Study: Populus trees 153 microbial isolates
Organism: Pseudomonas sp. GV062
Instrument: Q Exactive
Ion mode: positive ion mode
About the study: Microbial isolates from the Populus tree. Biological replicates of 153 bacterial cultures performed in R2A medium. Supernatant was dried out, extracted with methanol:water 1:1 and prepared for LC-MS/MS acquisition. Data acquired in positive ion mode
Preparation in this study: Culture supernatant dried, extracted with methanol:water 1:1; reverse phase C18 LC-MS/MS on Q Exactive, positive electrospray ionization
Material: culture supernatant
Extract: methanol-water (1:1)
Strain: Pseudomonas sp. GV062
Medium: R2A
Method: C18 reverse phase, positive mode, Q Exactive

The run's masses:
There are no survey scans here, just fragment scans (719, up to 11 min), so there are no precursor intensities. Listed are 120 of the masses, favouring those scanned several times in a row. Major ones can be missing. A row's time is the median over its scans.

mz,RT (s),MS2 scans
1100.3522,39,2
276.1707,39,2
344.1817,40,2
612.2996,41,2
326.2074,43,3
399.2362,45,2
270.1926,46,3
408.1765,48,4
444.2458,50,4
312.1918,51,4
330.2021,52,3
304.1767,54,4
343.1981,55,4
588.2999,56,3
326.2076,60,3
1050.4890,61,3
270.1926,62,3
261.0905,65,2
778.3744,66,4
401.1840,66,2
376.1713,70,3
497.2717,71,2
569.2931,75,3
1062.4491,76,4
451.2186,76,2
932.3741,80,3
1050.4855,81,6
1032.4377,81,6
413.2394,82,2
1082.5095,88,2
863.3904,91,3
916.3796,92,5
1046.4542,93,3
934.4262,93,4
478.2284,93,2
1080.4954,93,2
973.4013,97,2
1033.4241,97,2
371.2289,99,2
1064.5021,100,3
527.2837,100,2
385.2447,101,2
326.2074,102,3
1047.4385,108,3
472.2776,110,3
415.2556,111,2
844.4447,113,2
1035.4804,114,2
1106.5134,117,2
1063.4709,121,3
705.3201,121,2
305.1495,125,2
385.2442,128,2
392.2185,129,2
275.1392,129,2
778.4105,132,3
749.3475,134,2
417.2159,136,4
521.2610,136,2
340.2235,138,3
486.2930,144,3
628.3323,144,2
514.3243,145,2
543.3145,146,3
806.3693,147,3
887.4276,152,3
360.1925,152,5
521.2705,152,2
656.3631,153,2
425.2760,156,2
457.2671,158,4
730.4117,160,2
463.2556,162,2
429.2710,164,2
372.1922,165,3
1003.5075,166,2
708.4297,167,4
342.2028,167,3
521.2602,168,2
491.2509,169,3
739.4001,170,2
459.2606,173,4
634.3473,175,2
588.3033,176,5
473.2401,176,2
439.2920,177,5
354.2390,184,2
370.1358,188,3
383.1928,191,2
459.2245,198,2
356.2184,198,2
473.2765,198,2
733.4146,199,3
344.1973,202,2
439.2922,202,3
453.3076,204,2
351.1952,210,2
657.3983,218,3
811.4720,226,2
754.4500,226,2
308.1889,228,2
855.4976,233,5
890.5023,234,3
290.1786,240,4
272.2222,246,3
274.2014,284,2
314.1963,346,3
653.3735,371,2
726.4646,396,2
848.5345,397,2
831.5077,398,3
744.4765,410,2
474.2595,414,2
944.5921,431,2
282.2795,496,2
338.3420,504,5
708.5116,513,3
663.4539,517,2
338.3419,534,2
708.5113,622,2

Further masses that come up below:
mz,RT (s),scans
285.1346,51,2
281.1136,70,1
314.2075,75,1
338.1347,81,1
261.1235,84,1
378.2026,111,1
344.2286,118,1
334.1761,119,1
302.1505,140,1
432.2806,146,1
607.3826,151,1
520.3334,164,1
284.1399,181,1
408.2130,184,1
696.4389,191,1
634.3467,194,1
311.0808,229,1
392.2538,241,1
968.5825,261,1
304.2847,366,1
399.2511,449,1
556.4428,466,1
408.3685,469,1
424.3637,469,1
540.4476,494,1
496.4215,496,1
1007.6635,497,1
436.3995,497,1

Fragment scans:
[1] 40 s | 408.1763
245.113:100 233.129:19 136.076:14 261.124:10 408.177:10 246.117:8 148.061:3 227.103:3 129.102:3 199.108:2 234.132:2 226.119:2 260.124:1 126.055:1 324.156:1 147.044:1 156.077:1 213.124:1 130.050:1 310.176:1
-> [M+H]+ of C19H25N3O7; probably Tyr-Pro-Glu, NC(Cc1ccc(O)cc1)C(=O)N1CCCC1C(=O)NC(CCC(=O)O)C(=O)O or a near isomer. Estimated probability 0.76. Class: Polypeptides.
Peaks: m/z 136.076 C8H10NO+; m/z 233.129 C13H17N2O2+ loss of C6H9NO5; m/z 245.113 C10H17N2O5+ loss of C9H9NO2; m/z 261.124 C14H17N2O3+ loss of C5H9NO4; m/z 408.177 C19H26N3O7+ precursor

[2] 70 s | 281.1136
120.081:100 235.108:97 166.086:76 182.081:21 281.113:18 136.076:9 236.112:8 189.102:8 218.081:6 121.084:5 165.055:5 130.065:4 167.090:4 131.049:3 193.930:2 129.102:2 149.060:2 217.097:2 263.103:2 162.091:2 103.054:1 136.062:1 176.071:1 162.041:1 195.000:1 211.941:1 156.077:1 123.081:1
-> [M+H]+ of C13H16N2O5. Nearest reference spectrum Asp-Phe, NC(CC(=O)O)C(O)=NC(Cc1ccccc1)C(=O)O; the fit is partial, so an isomer is as likely.
Peaks: m/z 103.054 C8H7+ loss of C5H10N2O5; m/z 120.081 C8H10N+ loss of C5H7NO5; m/z 130.065 C9H8N+ loss of C4H9NO5; m/z 131.049 C9H7O+ loss of C4H10N2O4; m/z 149.060 C9H9O2+ loss of C4H8N2O3; m/z 166.086 C9H12NO2+ loss of C4H5NO3; m/z 217.097 C12H13N2O2+ loss of CH2O2 + H2O; m/z 235.108 C12H15N2O3+ loss of CH2O2; m/z 281.113 C13H17N2O5+ precursor

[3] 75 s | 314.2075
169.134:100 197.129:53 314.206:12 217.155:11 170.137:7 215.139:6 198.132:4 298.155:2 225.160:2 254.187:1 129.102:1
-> [M+H]+ of C15H27N3O4; probably Pro-Val-Val, CC(C)C(NC(=O)C(NC(=O)C1CCCN1)C(C)C)C(=O)O or a near isomer. Estimated probability 0.79.
Peaks: m/z 169.134 C9H17N2O+ loss of C6H11NO3; m/z 197.129 C10H17N2O2+ loss of C5H11NO2; m/z 215.139 C10H19N2O3+ loss of C5H9NO; m/z 217.155 C10H21N2O3+ loss of C5H7NO; m/z 314.206 C15H28N3O4+ precursor

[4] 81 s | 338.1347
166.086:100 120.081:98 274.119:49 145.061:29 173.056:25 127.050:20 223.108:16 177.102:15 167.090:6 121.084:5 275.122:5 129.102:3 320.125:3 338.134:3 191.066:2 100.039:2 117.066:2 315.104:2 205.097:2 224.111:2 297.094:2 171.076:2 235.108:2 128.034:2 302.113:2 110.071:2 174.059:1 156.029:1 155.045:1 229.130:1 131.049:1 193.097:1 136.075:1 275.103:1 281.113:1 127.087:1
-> [M+H]+ of C15H19N3O6; a weak lead is Asp-Gly-Phe, NC(CC(=O)O)C(=O)NCC(=O)NC(Cc1ccccc1)C(=O)O or something close to it. Estimated probability 0.64.
Peaks: m/z 120.081 C8H10N+; m/z 127.050 C5H7N2O2+; m/z 145.061 C5H9N2O3+ loss of C10H11NO3; m/z 166.086 C9H12NO2+ loss of C6H8N2O4; m/z 173.056 C6H9N2O4+ loss of C9H11NO2; m/z 177.102 C10H13N2O+ loss of C5H7NO5; m/z 223.108 C11H15N2O3+ loss of C4H5NO3; m/z 274.119 C14H16N3O3+ loss of CH2O2 + H2O; m/z 338.134 C15H20N3O6+ precursor

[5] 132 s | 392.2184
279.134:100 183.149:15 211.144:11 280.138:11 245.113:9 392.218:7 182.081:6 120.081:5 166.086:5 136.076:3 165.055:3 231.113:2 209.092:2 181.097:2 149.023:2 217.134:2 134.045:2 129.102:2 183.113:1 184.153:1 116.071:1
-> [M+H]+ of C20H29N3O5; a weak lead is Ile-Pro-Tyr, CCC(C)C(N)C(=O)N1CCCC1C(=O)NC(Cc1ccc(O)cc1)C(=O)O or something close to it. Estimated probability 0.52. Class: Carboxylic acids and derivatives.
Chance of each structure for C20H29N3O5 [M+H]+: 16% Ile-Pro-Tyr, CCC(C)C(N)C(=O)N1CCCC1C(=O)NC(Cc1ccc(O)cc1)C(=O)O; 11% Leu-Pro-Tyr, CC(C)CC(N)C(=O)N1CCCC1C(=O)NC(Cc1ccc(O)cc1)C(=O)O; 73% other
Peaks: m/z 120.081 C8H10N+; m/z 166.086 C9H12NO2+; m/z 182.081 C9H12NO3+; m/z 183.149 C10H19N2O+; m/z 211.144 C11H19N2O2+ loss of C9H11NO3; m/z 245.113 C10H17N2O5+ loss of C10H13N; m/z 279.134 C14H19N2O4+ loss of C6H11NO; m/z 392.218 C20H30N3O5+ precursor

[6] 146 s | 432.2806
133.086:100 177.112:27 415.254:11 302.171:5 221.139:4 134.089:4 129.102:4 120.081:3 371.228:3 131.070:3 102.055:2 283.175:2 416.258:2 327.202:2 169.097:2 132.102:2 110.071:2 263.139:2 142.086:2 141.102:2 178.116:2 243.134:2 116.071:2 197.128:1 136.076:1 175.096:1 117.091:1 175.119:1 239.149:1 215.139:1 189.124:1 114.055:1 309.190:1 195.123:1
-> Likely Nonaethylene glycol, OCCOCCOCCOCCOCCOCCOCCOCCOCCO (C18H38O10, [M+NH4]+). Estimated probability 0.90. Class: Organooxygen compounds.
Chance of each structure for C18H38O10 [M+NH4]+: 90% Nonaethylene glycol, OCCOCCOCCOCCOCCOCCOCCOCCOCCO; 10% other
Peaks: m/z 133.086 C6H13O3+ (piece *CCOCCOCCO); m/z 177.112 C8H17O4+ (piece *CCOCCOCCOCCO); m/z 221.139 C10H21O5+ (piece *CCOCCOCCOCCOCCO); m/z 415.254 C18H39O10+ loss of NH3

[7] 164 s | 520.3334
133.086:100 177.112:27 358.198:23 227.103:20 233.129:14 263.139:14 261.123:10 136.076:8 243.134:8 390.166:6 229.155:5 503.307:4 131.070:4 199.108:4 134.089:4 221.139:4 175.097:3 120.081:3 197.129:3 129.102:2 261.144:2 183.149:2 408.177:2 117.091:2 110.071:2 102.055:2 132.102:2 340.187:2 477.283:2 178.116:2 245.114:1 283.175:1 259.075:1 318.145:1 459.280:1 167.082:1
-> [M+NH4]+ of C22H46O12; probably undecaethylene glycol, OCCOCCOCCOCCOCCOCCOCCOCCOCCOCCOCCO or a near isomer. Estimated probability 0.78. Class: Organooxygen compounds.
Chance of each structure for C22H46O12 [M+NH4]+: 39% undecaethylene glycol, OCCOCCOCCOCCOCCOCCOCCOCCOCCOCCOCCO; 61% other
Peaks: m/z 131.070 C6H11O3+; m/z 133.086 C6H13O3+; m/z 177.112 C8H17O4+; m/z 503.307 C22H47O12+ loss of NH3

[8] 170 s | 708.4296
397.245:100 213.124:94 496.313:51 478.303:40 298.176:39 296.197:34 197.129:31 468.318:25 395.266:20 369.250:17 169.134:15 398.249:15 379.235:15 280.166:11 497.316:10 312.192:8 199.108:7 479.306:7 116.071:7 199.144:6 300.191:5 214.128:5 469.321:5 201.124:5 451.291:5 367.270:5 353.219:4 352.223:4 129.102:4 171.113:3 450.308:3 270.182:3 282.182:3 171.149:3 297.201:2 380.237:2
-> [M+H]+ of C34H57N7O9; probably CC(C)C(NC(=O)C(NC(=O)C1CCCN1C(=O)C(N)C(C)O)C(C)C)C(=O)NC(C(=O)N1CCCC1C(=O)N1CCCC1C(=O)O)C(C)C or a near isomer. Estimated probability 0.80.
Peaks: m/z 116.071 C5H10NO2+; m/z 169.134 C9H17N2O+; m/z 197.129 C10H17N2O2+; m/z 199.108 C9H15N2O3+; m/z 199.144 C10H19N2O2+; m/z 201.124 C9H17N2O3+; m/z 213.124 C10H17N2O3+; m/z 280.166 C14H22N3O3+; m/z 296.197 C15H26N3O3+; m/z 298.176 C14H24N3O4+; m/z 300.191 C14H26N3O4+; m/z 312.192 C15H26N3O4+; m/z 353.219 C17H29N4O4+; m/z 369.250 C18H33N4O4+; m/z 379.235 C19H31N4O4+; m/z 395.266 C20H35N4O4+; m/z 496.313 C24H42N5O6+

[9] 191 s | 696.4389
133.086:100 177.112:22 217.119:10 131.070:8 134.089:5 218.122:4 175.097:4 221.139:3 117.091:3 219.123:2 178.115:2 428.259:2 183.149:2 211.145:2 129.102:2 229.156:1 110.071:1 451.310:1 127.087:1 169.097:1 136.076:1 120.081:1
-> [M+NH4]+ of C30H62O16; best candidate, uncertain: HO-PEG15-OH, OCCOCCOCCOCCOCCOCCOCCOCCOCCOCCOCCOCCOCCOCCOCCO. Estimated probability 0.59. Class: Organooxygen compounds.
Chance of each structure for C30H62O16 [M+NH4]+: 59% HO-PEG15-OH, OCCOCCOCCOCCOCCOCCOCCOCCOCCOCCOCCOCCOCCOCCOCCO; 41% other
Peaks: m/z 131.070 C6H11O3+; m/z 133.086 C6H13O3+; m/z 177.112 C8H17O4+

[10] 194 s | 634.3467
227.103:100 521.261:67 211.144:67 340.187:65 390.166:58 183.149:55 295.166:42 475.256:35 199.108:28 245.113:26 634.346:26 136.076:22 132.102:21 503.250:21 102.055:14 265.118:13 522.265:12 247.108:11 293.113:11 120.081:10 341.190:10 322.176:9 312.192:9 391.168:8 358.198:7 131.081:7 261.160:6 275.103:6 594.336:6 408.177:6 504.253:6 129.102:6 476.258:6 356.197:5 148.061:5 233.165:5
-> [M+H]+ of C31H47N5O9; a weak lead is CCC(C)C(NC(=O)C(Cc1ccc(O)cc1)NC(=O)C(CC(C)C)NC(=O)C1CCCN1C(=O)C(N)CCC(=O)O)C(=O)O or something close to it. Estimated probability 0.51.
Peaks: m/z 102.055 C4H8NO2+; m/z 120.081 C8H10N+; m/z 129.102 C6H13N2O+; m/z 131.081 C5H11N2O2+; m/z 132.102 C6H14NO2+; m/z 136.076 C8H10NO+; m/z 148.061 C5H10NO4+; m/z 183.149 C10H19N2O+; m/z 199.108 C9H15N2O3+; m/z 211.144 C11H19N2O2+; m/z 227.103 C10H15N2O4+; m/z 233.165 C14H21N2O+; m/z 245.113 C10H17N2O5+; m/z 247.108 C13H15N2O3+; m/z 261.160 C15H21N2O2+; m/z 265.118 C13H17N2O4+; m/z 275.103 C14H15N2O4+; m/z 293.113 C14H17N2O5+; m/z 295.166 C15H23N2O4+; m/z 312.192 C15H26N3O4+; m/z 322.176 C16H24N3O4+; m/z 340.187 C16H26N3O5+; m/z 356.197 C20H26N3O3+; m/z 358.198 C16H28N3O6+; m/z 390.166 C19H24N3O6+; m/z 408.177 C19H26N3O7+; m/z 475.256 C24H35N4O6+ loss of C7H13NO3; m/z 503.250 C25H35N4O7+ loss of C6H13NO2; m/z 521.261 C25H37N4O8+ loss of C6H11NO; m/z 634.346 C31H48N5O9+ precursor

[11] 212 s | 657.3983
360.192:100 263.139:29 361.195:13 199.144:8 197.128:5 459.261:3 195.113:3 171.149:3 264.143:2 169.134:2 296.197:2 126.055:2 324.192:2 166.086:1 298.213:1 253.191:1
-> [M+H]+ of C34H52N6O7; probably CC(C)C(N)C(=O)NC(C(=O)NC(C(=O)N1CCCC1C(=O)N1CCCC1C(=O)NC(Cc1ccccc1)C(=O)O)C(C)C)C(C)C or a near isomer. Estimated probability 0.72. Class: Polypeptides.
Peaks: m/z 197.128 C10H17N2O2+; m/z 199.144 C10H19N2O2+; m/z 263.139 C14H19N2O3+; m/z 360.192 C19H26N3O4+

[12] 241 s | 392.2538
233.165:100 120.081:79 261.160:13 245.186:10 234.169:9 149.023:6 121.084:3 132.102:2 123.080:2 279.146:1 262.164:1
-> [M+H]+ of C21H33N3O4; a weak lead is Phe-Leu-Leu, CC(C)CC(NC(=O)C(CC(C)C)NC(=O)C(N)Cc1ccccc1)C(=O)O or something close to it. Estimated probability 0.53. Class: Polypeptides.
Chance of each structure for C21H33N3O4 [M+H]+: 34% Phe-Leu-Leu, CC(C)CC(NC(=O)C(CC(C)C)NC(=O)C(N)Cc1ccccc1)C(=O)O; 14% Phe-Leu-Ile, CCC(C)C(NC(=O)C(CC(C)C)NC(=O)C(N)Cc1ccccc1)C(=O)O; 8% Phe-Ile-Leu, CCC(C)C(NC(=O)C(N)Cc1ccccc1)C(=O)NC(CC(C)C)C(=O)O; 5% Phe-Ile-Ile, CCC(C)C(NC(=O)C(NC(=O)C(N)Cc1ccccc1)C(C)CC)C(=O)O; 39% other
Peaks: m/z 120.081 C8H10N+; m/z 149.023 C8H5O3+; m/z 233.165 C14H21N2O+ loss of C7H13NO3; m/z 245.186 C12H25N2O3+ loss of C9H9NO; m/z 261.160 C15H21N2O2+ loss of C6H13NO2

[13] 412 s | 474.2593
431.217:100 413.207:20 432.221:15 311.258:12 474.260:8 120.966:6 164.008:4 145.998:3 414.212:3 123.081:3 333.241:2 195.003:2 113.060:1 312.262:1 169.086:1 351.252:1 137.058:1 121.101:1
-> A weak lead: LPE 16:1, C21H42NO7P, [M+Na]+. Estimated probability 0.52.
Peaks: m/z 164.008 C2H8NNaO4P+; m/z 311.258 C19H35O3+ loss of C2H7NNaO4P; m/z 413.207 C19H35NaO6P+ loss of C2H7NO; m/z 431.217 C19H37NaO7P+ loss of C2H5N; m/z 474.260 C21H42NNaO7P+ precursor

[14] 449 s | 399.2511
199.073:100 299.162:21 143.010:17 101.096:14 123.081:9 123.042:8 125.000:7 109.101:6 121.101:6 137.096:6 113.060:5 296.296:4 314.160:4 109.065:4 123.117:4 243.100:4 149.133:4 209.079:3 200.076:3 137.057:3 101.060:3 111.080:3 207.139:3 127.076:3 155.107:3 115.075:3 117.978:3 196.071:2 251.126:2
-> C18H39O7P, [M+H]+: Tri(butoxyethyl)phosphate or an isomer (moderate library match). CCCCOCCOP(=O)(OCCOCCCC)OCCOCCCC. (Organic acids and derivatives > Organic phosphoric acids and derivatives).
Peaks: m/z 125.000 C2H6O4P+; m/z 143.010 C2H8O5P+; m/z 199.073 C6H16O5P+; m/z 243.100 C8H20O6P+ loss of C10H20O; m/z 299.162 C12H28O6P+ loss of C6H12O

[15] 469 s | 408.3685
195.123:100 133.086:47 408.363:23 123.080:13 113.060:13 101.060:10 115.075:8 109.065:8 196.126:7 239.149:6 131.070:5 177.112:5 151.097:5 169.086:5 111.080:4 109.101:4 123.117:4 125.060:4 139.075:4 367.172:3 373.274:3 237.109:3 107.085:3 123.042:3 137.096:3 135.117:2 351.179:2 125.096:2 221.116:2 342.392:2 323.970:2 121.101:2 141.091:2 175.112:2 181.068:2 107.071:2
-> [M+NH4]+ of C22H46O5; a weak lead is 2-[2-[2-(2-tetradecoxyethoxy)ethoxy]ethoxy]ethanol, CCCCCCCCCCCCCCOCCOCCOCCOCCO or something close to it. Estimated probability 0.68.
Peaks: m/z 101.060 C5H9O2+; m/z 109.065 C7H9O+; m/z 109.101 C8H13+; m/z 111.080 C7H11O+; m/z 113.060 C6H9O2+; m/z 115.075 C6H11O2+; m/z 123.080 C8H11O+; m/z 123.117 C9H15+; m/z 131.070 C6H11O3+; m/z 151.097 C6H15O4+; m/z 195.123 C8H19O5+

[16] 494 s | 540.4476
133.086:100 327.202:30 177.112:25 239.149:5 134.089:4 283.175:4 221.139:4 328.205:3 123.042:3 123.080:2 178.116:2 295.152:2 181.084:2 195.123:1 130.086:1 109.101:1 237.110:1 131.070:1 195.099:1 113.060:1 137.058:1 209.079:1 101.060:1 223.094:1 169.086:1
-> [M+NH4]+ of C28H58O8; a weak lead is CCCCCCCCCCCCCCOCCOCCOCCOCCOCCOCCOCCO or something close to it. Estimated probability 0.51.
Peaks: m/z 239.149 C10H23O6+; m/z 283.175 C12H27O7+; m/z 327.202 C14H31O8+

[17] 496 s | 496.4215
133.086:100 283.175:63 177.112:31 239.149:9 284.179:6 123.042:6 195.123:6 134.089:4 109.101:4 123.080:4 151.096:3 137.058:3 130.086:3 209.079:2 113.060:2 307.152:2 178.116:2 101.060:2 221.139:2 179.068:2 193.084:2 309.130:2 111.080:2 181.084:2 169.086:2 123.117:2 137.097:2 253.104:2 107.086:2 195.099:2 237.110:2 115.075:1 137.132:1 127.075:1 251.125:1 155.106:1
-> [M+NH4]+ of C26H54O7; a weak lead is 3,6,9,12,15,18-Hexaoxadotriacontan-1-ol, CCCCCCCCCCCCCCOCCOCCOCCOCCOCCOCCO or something close to it. Estimated probability 0.50.
Chance of each structure for C26H54O7 [M+NH4]+: 43% 3,6,9,12,15,18-Hexaoxadotriacontan-1-ol, CCCCCCCCCCCCCCOCCOCCOCCOCCOCCOCCO; 7% CCCCCCCCCCCCC(C)OCCOCCOCCOCCOCCOCCO (in silico); 50% other
Peaks: m/z 195.123 C8H19O5+; m/z 239.149 C10H23O6+; m/z 283.175 C12H27O7+

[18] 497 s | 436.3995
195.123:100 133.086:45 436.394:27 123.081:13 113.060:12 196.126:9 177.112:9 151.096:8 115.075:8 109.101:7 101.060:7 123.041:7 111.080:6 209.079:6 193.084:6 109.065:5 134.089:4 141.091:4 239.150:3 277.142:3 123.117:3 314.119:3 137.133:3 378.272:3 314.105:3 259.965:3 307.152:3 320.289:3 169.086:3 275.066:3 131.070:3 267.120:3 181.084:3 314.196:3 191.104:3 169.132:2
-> [M+NH4]+ of C24H50O5; a weak lead is 2-[2-[2-(2-hexadecoxyethoxy)ethoxy]ethoxy]ethanol, CCCCCCCCCCCCCCCCOCCOCCOCCOCCO or something close to it. Estimated probability 0.68. Class: Organooxygen compounds.
Peaks: m/z 101.060 C5H9O2+; m/z 109.065 C7H9O+; m/z 109.101 C8H13+; m/z 111.080 C7H11O+; m/z 113.060 C6H9O2+; m/z 115.075 C6H11O2+; m/z 123.081 C8H11O+; m/z 151.096 C6H15O4+; m/z 195.123 C8H19O5+

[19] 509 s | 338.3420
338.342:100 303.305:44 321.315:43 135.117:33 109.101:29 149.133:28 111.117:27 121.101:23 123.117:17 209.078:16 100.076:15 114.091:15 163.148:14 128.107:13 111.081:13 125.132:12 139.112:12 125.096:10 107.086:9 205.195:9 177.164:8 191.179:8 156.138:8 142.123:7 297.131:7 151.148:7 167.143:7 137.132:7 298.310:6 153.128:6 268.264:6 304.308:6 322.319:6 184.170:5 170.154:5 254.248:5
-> Level 3: C22H43NO | [M+H]+ | FA 22:1 amide or isomer. The chain is known only by its carbons and double bonds. (fatty acid amide).
Peaks: m/z 109.101 C8H13+; m/z 111.117 C8H15+; m/z 114.091 C6H12NO+; m/z 121.101 C9H13+; m/z 123.117 C9H15+; m/z 125.132 C9H17+; m/z 128.107 C7H14NO+; m/z 135.117 C10H15+; m/z 137.132 C10H17+; m/z 139.112 C9H15O+ loss of C13H29N; m/z 142.123 C8H16NO+ loss of C14H28; m/z 149.133 C11H17+; m/z 151.148 C11H19+ loss of C11H25NO; m/z 153.128 C10H17O+ loss of C12H27N; m/z 156.138 C9H18NO+ loss of C13H26; m/z 163.148 C12H19+; m/z 167.143 C11H19O+ loss of C11H25N; m/z 170.154 C10H20NO+ loss of C12H24; m/z 177.164 C13H21+; m/z 184.170 C11H22NO+ loss of C11H22; m/z 254.248 C16H32NO+ loss of C6H12; m/z 268.264 C17H34NO+ loss of C5H10; m/z 303.305 C22H39+ loss of H2O + NH3; m/z 321.315 C22H41O+ loss of NH3; m/z 338.342 C22H44NO+ precursor

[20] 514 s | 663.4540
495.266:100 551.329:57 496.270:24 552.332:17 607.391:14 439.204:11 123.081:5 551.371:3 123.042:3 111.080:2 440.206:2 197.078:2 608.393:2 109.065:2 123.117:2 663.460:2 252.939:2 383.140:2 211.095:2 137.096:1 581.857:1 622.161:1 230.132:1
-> Likely Tris(2,4-di-tert-butylphenyl)phosphate, CC(C)(C)c1ccc(OP(=O)(Oc2ccc(C(C)(C)C)cc2C(C)(C)C)Oc2ccc(C(C)(C)C)cc2C(C)(C)C)c(C(C)(C)C)c1 (C42H63O4P, [M+H]+). Estimated probability 0.82. Class: Organic phosphoric acids and derivatives.
Chance of each structure for C42H63O4P [M+H]+: 82% Tris(2,4-di-tert-butylphenyl)phosphate, CC(C)(C)c1ccc(OP(=O)(Oc2ccc(C(C)(C)C)cc2C(C)(C)C)Oc2ccc(C(C)(C)C)cc2C(C)(C)C)c(C(C)(C)C)c1; 18% other
Peaks: m/z 123.081 C8H11O+; m/z 439.204 C26H32O4P+; m/z 495.266 C30H40O4P+ loss of C12H24; m/z 551.329 C34H48O4P+ loss of C8H16; m/z 607.391 C38H56O4P+ loss of C4H8; m/z 663.460 C42H64O4P+ precursor

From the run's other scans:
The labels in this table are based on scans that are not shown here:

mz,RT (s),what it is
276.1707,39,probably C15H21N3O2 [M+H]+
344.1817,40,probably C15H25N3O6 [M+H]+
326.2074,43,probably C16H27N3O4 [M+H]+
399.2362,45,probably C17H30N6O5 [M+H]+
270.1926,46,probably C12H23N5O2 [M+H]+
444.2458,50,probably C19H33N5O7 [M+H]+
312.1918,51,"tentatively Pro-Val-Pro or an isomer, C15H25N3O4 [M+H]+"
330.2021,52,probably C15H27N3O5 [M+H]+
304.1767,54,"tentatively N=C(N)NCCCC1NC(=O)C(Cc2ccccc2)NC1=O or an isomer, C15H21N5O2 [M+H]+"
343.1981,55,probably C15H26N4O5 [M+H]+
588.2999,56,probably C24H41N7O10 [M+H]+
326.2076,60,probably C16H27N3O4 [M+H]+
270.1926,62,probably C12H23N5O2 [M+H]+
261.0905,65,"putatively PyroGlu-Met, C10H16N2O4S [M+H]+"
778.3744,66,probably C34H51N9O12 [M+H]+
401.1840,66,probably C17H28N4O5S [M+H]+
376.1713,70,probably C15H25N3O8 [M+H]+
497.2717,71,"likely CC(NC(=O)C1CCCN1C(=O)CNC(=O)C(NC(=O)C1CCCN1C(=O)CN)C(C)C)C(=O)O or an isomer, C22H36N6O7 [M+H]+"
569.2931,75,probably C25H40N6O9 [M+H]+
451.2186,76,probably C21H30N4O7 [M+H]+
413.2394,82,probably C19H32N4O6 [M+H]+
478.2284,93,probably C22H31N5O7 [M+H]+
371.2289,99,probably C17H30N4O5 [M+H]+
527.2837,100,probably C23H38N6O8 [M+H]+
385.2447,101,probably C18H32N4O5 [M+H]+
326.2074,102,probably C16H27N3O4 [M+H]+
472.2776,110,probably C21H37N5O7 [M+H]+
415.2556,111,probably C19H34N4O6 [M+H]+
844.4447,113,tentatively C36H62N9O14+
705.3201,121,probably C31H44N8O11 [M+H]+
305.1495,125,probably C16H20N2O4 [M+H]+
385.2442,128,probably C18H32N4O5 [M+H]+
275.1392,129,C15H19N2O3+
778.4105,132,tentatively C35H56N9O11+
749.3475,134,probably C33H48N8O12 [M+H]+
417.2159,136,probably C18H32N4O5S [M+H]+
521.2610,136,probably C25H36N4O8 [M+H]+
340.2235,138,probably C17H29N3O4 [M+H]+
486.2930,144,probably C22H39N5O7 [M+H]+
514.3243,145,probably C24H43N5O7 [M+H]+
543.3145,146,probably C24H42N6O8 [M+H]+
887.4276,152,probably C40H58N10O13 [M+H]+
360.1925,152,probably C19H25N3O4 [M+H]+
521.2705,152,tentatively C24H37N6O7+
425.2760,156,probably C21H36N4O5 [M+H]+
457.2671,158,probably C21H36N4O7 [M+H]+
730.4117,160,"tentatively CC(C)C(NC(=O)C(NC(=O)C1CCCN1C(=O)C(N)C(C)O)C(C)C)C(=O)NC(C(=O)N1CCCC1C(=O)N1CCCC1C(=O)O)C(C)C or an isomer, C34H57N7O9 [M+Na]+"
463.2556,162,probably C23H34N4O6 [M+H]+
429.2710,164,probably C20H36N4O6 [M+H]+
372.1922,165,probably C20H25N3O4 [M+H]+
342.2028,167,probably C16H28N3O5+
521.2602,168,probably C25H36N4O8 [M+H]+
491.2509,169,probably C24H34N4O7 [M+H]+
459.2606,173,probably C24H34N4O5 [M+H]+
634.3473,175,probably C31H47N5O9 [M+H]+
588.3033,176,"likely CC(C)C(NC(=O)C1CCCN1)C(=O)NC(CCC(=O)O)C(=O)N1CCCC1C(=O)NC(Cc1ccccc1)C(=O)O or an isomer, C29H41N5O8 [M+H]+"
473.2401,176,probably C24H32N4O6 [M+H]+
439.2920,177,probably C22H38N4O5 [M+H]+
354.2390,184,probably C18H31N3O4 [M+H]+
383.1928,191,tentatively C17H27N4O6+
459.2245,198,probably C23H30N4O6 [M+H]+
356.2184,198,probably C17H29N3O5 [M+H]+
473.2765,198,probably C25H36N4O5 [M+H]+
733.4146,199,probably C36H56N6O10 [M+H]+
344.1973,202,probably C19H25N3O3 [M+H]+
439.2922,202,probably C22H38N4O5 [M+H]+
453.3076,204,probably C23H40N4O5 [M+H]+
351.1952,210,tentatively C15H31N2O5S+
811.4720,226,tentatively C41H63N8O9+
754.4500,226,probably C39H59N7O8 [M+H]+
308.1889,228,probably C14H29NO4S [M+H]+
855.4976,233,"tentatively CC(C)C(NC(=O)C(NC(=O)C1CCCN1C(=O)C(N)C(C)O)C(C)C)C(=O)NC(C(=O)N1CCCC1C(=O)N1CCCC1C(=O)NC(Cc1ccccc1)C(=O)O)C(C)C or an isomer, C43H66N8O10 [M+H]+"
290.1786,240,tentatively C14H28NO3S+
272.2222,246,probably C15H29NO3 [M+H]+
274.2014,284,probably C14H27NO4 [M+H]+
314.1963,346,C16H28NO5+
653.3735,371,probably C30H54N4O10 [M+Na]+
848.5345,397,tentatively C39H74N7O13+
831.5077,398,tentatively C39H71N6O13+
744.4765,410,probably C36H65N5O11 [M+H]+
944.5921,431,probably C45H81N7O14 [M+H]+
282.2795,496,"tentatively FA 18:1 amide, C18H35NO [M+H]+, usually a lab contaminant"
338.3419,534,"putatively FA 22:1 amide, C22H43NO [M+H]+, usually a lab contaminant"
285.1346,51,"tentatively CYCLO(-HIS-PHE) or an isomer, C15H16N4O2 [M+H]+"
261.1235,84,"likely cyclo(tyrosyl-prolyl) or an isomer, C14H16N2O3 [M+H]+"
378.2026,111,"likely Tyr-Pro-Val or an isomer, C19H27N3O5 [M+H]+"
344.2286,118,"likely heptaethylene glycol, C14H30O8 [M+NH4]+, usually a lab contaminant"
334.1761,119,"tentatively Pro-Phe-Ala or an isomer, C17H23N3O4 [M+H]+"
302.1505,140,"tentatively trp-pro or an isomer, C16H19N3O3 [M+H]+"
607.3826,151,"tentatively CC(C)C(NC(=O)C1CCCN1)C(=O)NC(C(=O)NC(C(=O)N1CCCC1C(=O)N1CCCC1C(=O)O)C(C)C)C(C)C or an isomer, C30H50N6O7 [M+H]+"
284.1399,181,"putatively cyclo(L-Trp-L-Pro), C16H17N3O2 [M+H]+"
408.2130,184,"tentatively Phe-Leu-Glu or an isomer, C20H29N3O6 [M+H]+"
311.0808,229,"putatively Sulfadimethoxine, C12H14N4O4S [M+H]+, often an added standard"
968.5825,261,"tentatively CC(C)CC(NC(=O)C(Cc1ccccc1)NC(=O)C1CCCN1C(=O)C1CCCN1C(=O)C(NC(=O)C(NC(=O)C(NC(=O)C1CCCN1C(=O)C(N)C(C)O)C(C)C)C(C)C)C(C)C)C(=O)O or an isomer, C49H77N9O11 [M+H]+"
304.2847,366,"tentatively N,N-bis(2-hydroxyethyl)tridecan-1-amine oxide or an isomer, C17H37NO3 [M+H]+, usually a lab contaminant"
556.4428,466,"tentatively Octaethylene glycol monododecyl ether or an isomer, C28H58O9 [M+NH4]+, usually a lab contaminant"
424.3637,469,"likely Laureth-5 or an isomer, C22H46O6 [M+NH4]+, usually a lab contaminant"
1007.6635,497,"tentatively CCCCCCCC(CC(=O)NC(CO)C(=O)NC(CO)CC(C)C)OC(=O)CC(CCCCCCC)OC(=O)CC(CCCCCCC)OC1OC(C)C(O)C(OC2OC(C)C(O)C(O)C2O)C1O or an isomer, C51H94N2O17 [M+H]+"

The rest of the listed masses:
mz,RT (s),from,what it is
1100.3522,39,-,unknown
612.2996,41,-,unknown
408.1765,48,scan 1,"likely Tyr-Pro-Glu or an isomer, C19H25N3O7 [M+H]+"
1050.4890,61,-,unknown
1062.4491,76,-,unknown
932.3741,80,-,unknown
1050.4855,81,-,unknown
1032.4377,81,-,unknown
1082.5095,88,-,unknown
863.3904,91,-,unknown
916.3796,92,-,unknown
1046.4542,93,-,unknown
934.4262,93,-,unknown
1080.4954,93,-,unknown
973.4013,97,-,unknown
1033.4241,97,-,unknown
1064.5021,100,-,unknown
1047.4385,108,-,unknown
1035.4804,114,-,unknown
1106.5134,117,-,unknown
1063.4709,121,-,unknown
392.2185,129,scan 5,"tentatively Ile-Pro-Tyr or an isomer, C20H29N3O5 [M+H]+"
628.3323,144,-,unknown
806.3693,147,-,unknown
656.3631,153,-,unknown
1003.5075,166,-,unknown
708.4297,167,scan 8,"likely CC(C)C(NC(=O)C(NC(=O)C1CCCN1C(=O)C(N)C(C)O)C(C)C)C(=O)NC(C(=O)N1CCCC1C(=O)N1CCCC1C(=O)O)C(C)C or an isomer, C34H57N7O9 [M+H]+"
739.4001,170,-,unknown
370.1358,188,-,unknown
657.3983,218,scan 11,"likely CC(C)C(N)C(=O)NC(C(=O)NC(C(=O)N1CCCC1C(=O)N1CCCC1C(=O)NC(Cc1ccccc1)C(=O)O)C(C)C)C(C)C or an isomer, C34H52N6O7 [M+H]+"
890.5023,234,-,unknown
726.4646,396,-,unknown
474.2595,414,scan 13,"tentatively LPE 16:1, C21H42NO7P [M+Na]+"
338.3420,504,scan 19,"tentatively FA 22:1 amide or an isomer, C22H43NO [M+H]+, usually a lab contaminant"
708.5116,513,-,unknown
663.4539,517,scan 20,"likely Tris(2,4-di-tert-butylphenyl)phosphate, C42H63O4P [M+H]+, usually a lab contaminant"
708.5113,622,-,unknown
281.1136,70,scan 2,"tentatively Asp-Phe or an isomer, C13H16N2O5 [M+H]+"
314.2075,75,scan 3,"likely Pro-Val-Val or an isomer, C15H27N3O4 [M+H]+"
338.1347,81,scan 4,"tentatively Asp-Gly-Phe or an isomer, C15H19N3O6 [M+H]+"
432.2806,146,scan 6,"likely Nonaethylene glycol, C18H38O10 [M+NH4]+, usually a lab contaminant"
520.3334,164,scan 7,"likely undecaethylene glycol or an isomer, C22H46O12 [M+NH4]+, usually a lab contaminant"
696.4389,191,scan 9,"tentatively HO-PEG15-OH, C30H62O16 [M+NH4]+, usually a lab contaminant"
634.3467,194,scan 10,"tentatively CCC(C)C(NC(=O)C(Cc1ccc(O)cc1)NC(=O)C(CC(C)C)NC(=O)C1CCCN1C(=O)C(N)CCC(=O)O)C(=O)O or an isomer, C31H47N5O9 [M+H]+"
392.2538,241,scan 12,"tentatively Phe-Leu-Leu or an isomer, C21H33N3O4 [M+H]+"
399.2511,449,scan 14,"tentatively Tri(butoxyethyl)phosphate or an isomer, C18H39O7P [M+H]+, usually a lab contaminant"
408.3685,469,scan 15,"tentatively 2-[2-[2-(2-tetradecoxyethoxy)ethoxy]ethoxy]ethanol or an isomer, C22H46O5 [M+NH4]+, usually a lab contaminant"
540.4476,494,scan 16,"tentatively CCCCCCCCCCCCCCOCCOCCOCCOCCOCCOCCOCCO or an isomer, C28H58O8 [M+NH4]+, usually a lab contaminant"
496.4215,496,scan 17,"tentatively 3,6,9,12,15,18-Hexaoxadotriacontan-1-ol or an isomer, C26H54O7 [M+NH4]+, usually a lab contaminant"
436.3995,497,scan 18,"tentatively 2-[2-[2-(2-hexadecoxyethoxy)ethoxy]ethoxy]ethanol or an isomer, C24H50O5 [M+NH4]+, usually a lab contaminant"

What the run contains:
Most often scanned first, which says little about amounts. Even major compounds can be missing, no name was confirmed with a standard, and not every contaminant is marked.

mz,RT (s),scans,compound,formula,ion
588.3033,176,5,likely CC(C)C(NC(=O)C1CCCN1)C(=O)NC(CCC(=O)O)C(=O)N1CCCC1C(=O)NC(Cc1ccccc1)C(=O)O or an isomer,C29H41N5O8,[M+H]+
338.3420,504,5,"tentatively FA 22:1 amide or an isomer, usually a lab contaminant",C22H43NO,[M+H]+
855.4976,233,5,tentatively CC(C)C(NC(=O)C(NC(=O)C1CCCN1C(=O)C(N)C(C)O)C(C)C)C(=O)NC(C(=O)N1CCCC1C(=O)N1CCCC1C(=O)NC(Cc1ccccc1)C(=O)O)C(C)C or an isomer,C43H66N8O10,[M+H]+
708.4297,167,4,likely CC(C)C(NC(=O)C(NC(=O)C1CCCN1C(=O)C(N)C(C)O)C(C)C)C(=O)NC(C(=O)N1CCCC1C(=O)N1CCCC1C(=O)O)C(C)C or an isomer,C34H57N7O9,[M+H]+
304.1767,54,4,tentatively N=C(N)NCCCC1NC(=O)C(Cc2ccccc2)NC1=O or an isomer,C15H21N5O2,[M+H]+
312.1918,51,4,tentatively Pro-Val-Pro or an isomer,C15H25N3O4,[M+H]+
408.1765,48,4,likely Tyr-Pro-Glu or an isomer,C19H25N3O7,[M+H]+
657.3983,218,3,likely CC(C)C(N)C(=O)NC(C(=O)NC(C(=O)N1CCCC1C(=O)N1CCCC1C(=O)NC(Cc1ccccc1)C(=O)O)C(C)C)C(C)C or an isomer,C34H52N6O7,[M+H]+
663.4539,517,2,"likely Tris(2,4-di-tert-butylphenyl)phosphate, usually a lab contaminant",C42H63O4P,[M+H]+
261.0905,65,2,putatively PyroGlu-Met,C10H16N2O4S,[M+H]+
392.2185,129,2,tentatively Ile-Pro-Tyr or an isomer,C20H29N3O5,[M+H]+
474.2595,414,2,tentatively LPE 16:1,C21H42NO7P,[M+Na]+
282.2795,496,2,"tentatively FA 18:1 amide, usually a lab contaminant",C18H35NO,[M+H]+
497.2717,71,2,likely CC(NC(=O)C1CCCN1C(=O)CNC(=O)C(NC(=O)C1CCCN1C(=O)CN)C(C)C)C(=O)O or an isomer,C22H36N6O7,[M+H]+
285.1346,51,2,tentatively CYCLO(-HIS-PHE) or an isomer,C15H16N4O2,[M+H]+
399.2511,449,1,"tentatively Tri(butoxyethyl)phosphate or an isomer, usually a lab contaminant",C18H39O7P,[M+H]+
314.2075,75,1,likely Pro-Val-Val or an isomer,C15H27N3O4,[M+H]+
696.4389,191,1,"tentatively HO-PEG15-OH, usually a lab contaminant",C30H62O16,[M+NH4]+
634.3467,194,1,tentatively CCC(C)C(NC(=O)C(Cc1ccc(O)cc1)NC(=O)C(CC(C)C)NC(=O)C1CCCN1C(=O)C(N)CCC(=O)O)C(=O)O or an isomer,C31H47N5O9,[M+H]+
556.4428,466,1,"tentatively Octaethylene glycol monododecyl ether or an isomer, usually a lab contaminant",C28H58O9,[M+NH4]+
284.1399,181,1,putatively cyclo(L-Trp-L-Pro),C16H17N3O2,[M+H]+
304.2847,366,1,"tentatively N,N-bis(2-hydroxyethyl)tridecan-1-amine oxide or an isomer, usually a lab contaminant",C17H37NO3,[M+H]+
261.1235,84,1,likely cyclo(tyrosyl-prolyl) or an isomer,C14H16N2O3,[M+H]+
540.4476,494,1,"tentatively CCCCCCCCCCCCCCOCCOCCOCCOCCOCCOCCOCCO or an isomer, usually a lab contaminant",C28H58O8,[M+NH4]+
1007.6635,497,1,tentatively CCCCCCCC(CC(=O)NC(CO)C(=O)NC(CO)CC(C)C)OC(=O)CC(CCCCCCC)OC(=O)CC(CCCCCCC)OC1OC(C)C(O)C(OC2OC(C)C(O)C(O)C2O)C1O or an isomer,C51H94N2O17,[M+H]+
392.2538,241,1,tentatively Phe-Leu-Leu or an isomer,C21H33N3O4,[M+H]+
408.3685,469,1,"tentatively 2-[2-[2-(2-tetradecoxyethoxy)ethoxy]ethoxy]ethanol or an isomer, usually a lab contaminant",C22H46O5,[M+NH4]+
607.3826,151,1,tentatively CC(C)C(NC(=O)C1CCCN1)C(=O)NC(C(=O)NC(C(=O)N1CCCC1C(=O)N1CCCC1C(=O)O)C(C)C)C(C)C or an isomer,C30H50N6O7,[M+H]+
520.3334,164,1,"likely undecaethylene glycol or an isomer, usually a lab contaminant",C22H46O12,[M+NH4]+
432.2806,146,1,"likely Nonaethylene glycol, usually a lab contaminant",C18H38O10,[M+NH4]+
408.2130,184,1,tentatively Phe-Leu-Glu or an isomer,C20H29N3O6,[M+H]+
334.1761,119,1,tentatively Pro-Phe-Ala or an isomer,C17H23N3O4,[M+H]+
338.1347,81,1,tentatively Asp-Gly-Phe or an isomer,C15H19N3O6,[M+H]+
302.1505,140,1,tentatively trp-pro or an isomer,C16H19N3O3,[M+H]+
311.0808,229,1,"putatively Sulfadimethoxine, often an added standard",C12H14N4O4S,[M+H]+
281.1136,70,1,tentatively Asp-Phe or an isomer,C13H16N2O5,[M+H]+
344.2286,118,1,"likely heptaethylene glycol, usually a lab contaminant",C14H30O8,[M+NH4]+
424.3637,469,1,"likely Laureth-5 or an isomer, usually a lab contaminant",C22H46O6,[M+NH4]+
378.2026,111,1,likely Tyr-Pro-Val or an isomer,C19H27N3O5,[M+H]+
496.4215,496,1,"tentatively 3,6,9,12,15,18-Hexaoxadotriacontan-1-ol or an isomer, usually a lab contaminant",C26H54O7,[M+NH4]+
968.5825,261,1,tentatively CC(C)CC(NC(=O)C(Cc1ccccc1)NC(=O)C1CCCN1C(=O)C1CCCN1C(=O)C(NC(=O)C(NC(=O)C(NC(=O)C1CCCN1C(=O)C(N)C(C)O)C(C)C)C(C)C)C(C)C)C(=O)O or an isomer,C49H77N9O11,[M+H]+
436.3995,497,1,"tentatively 2-[2-[2-(2-hexadecoxyethoxy)ethoxy]ethoxy]ethanol or an isomer, usually a lab contaminant",C24H50O5,[M+NH4]+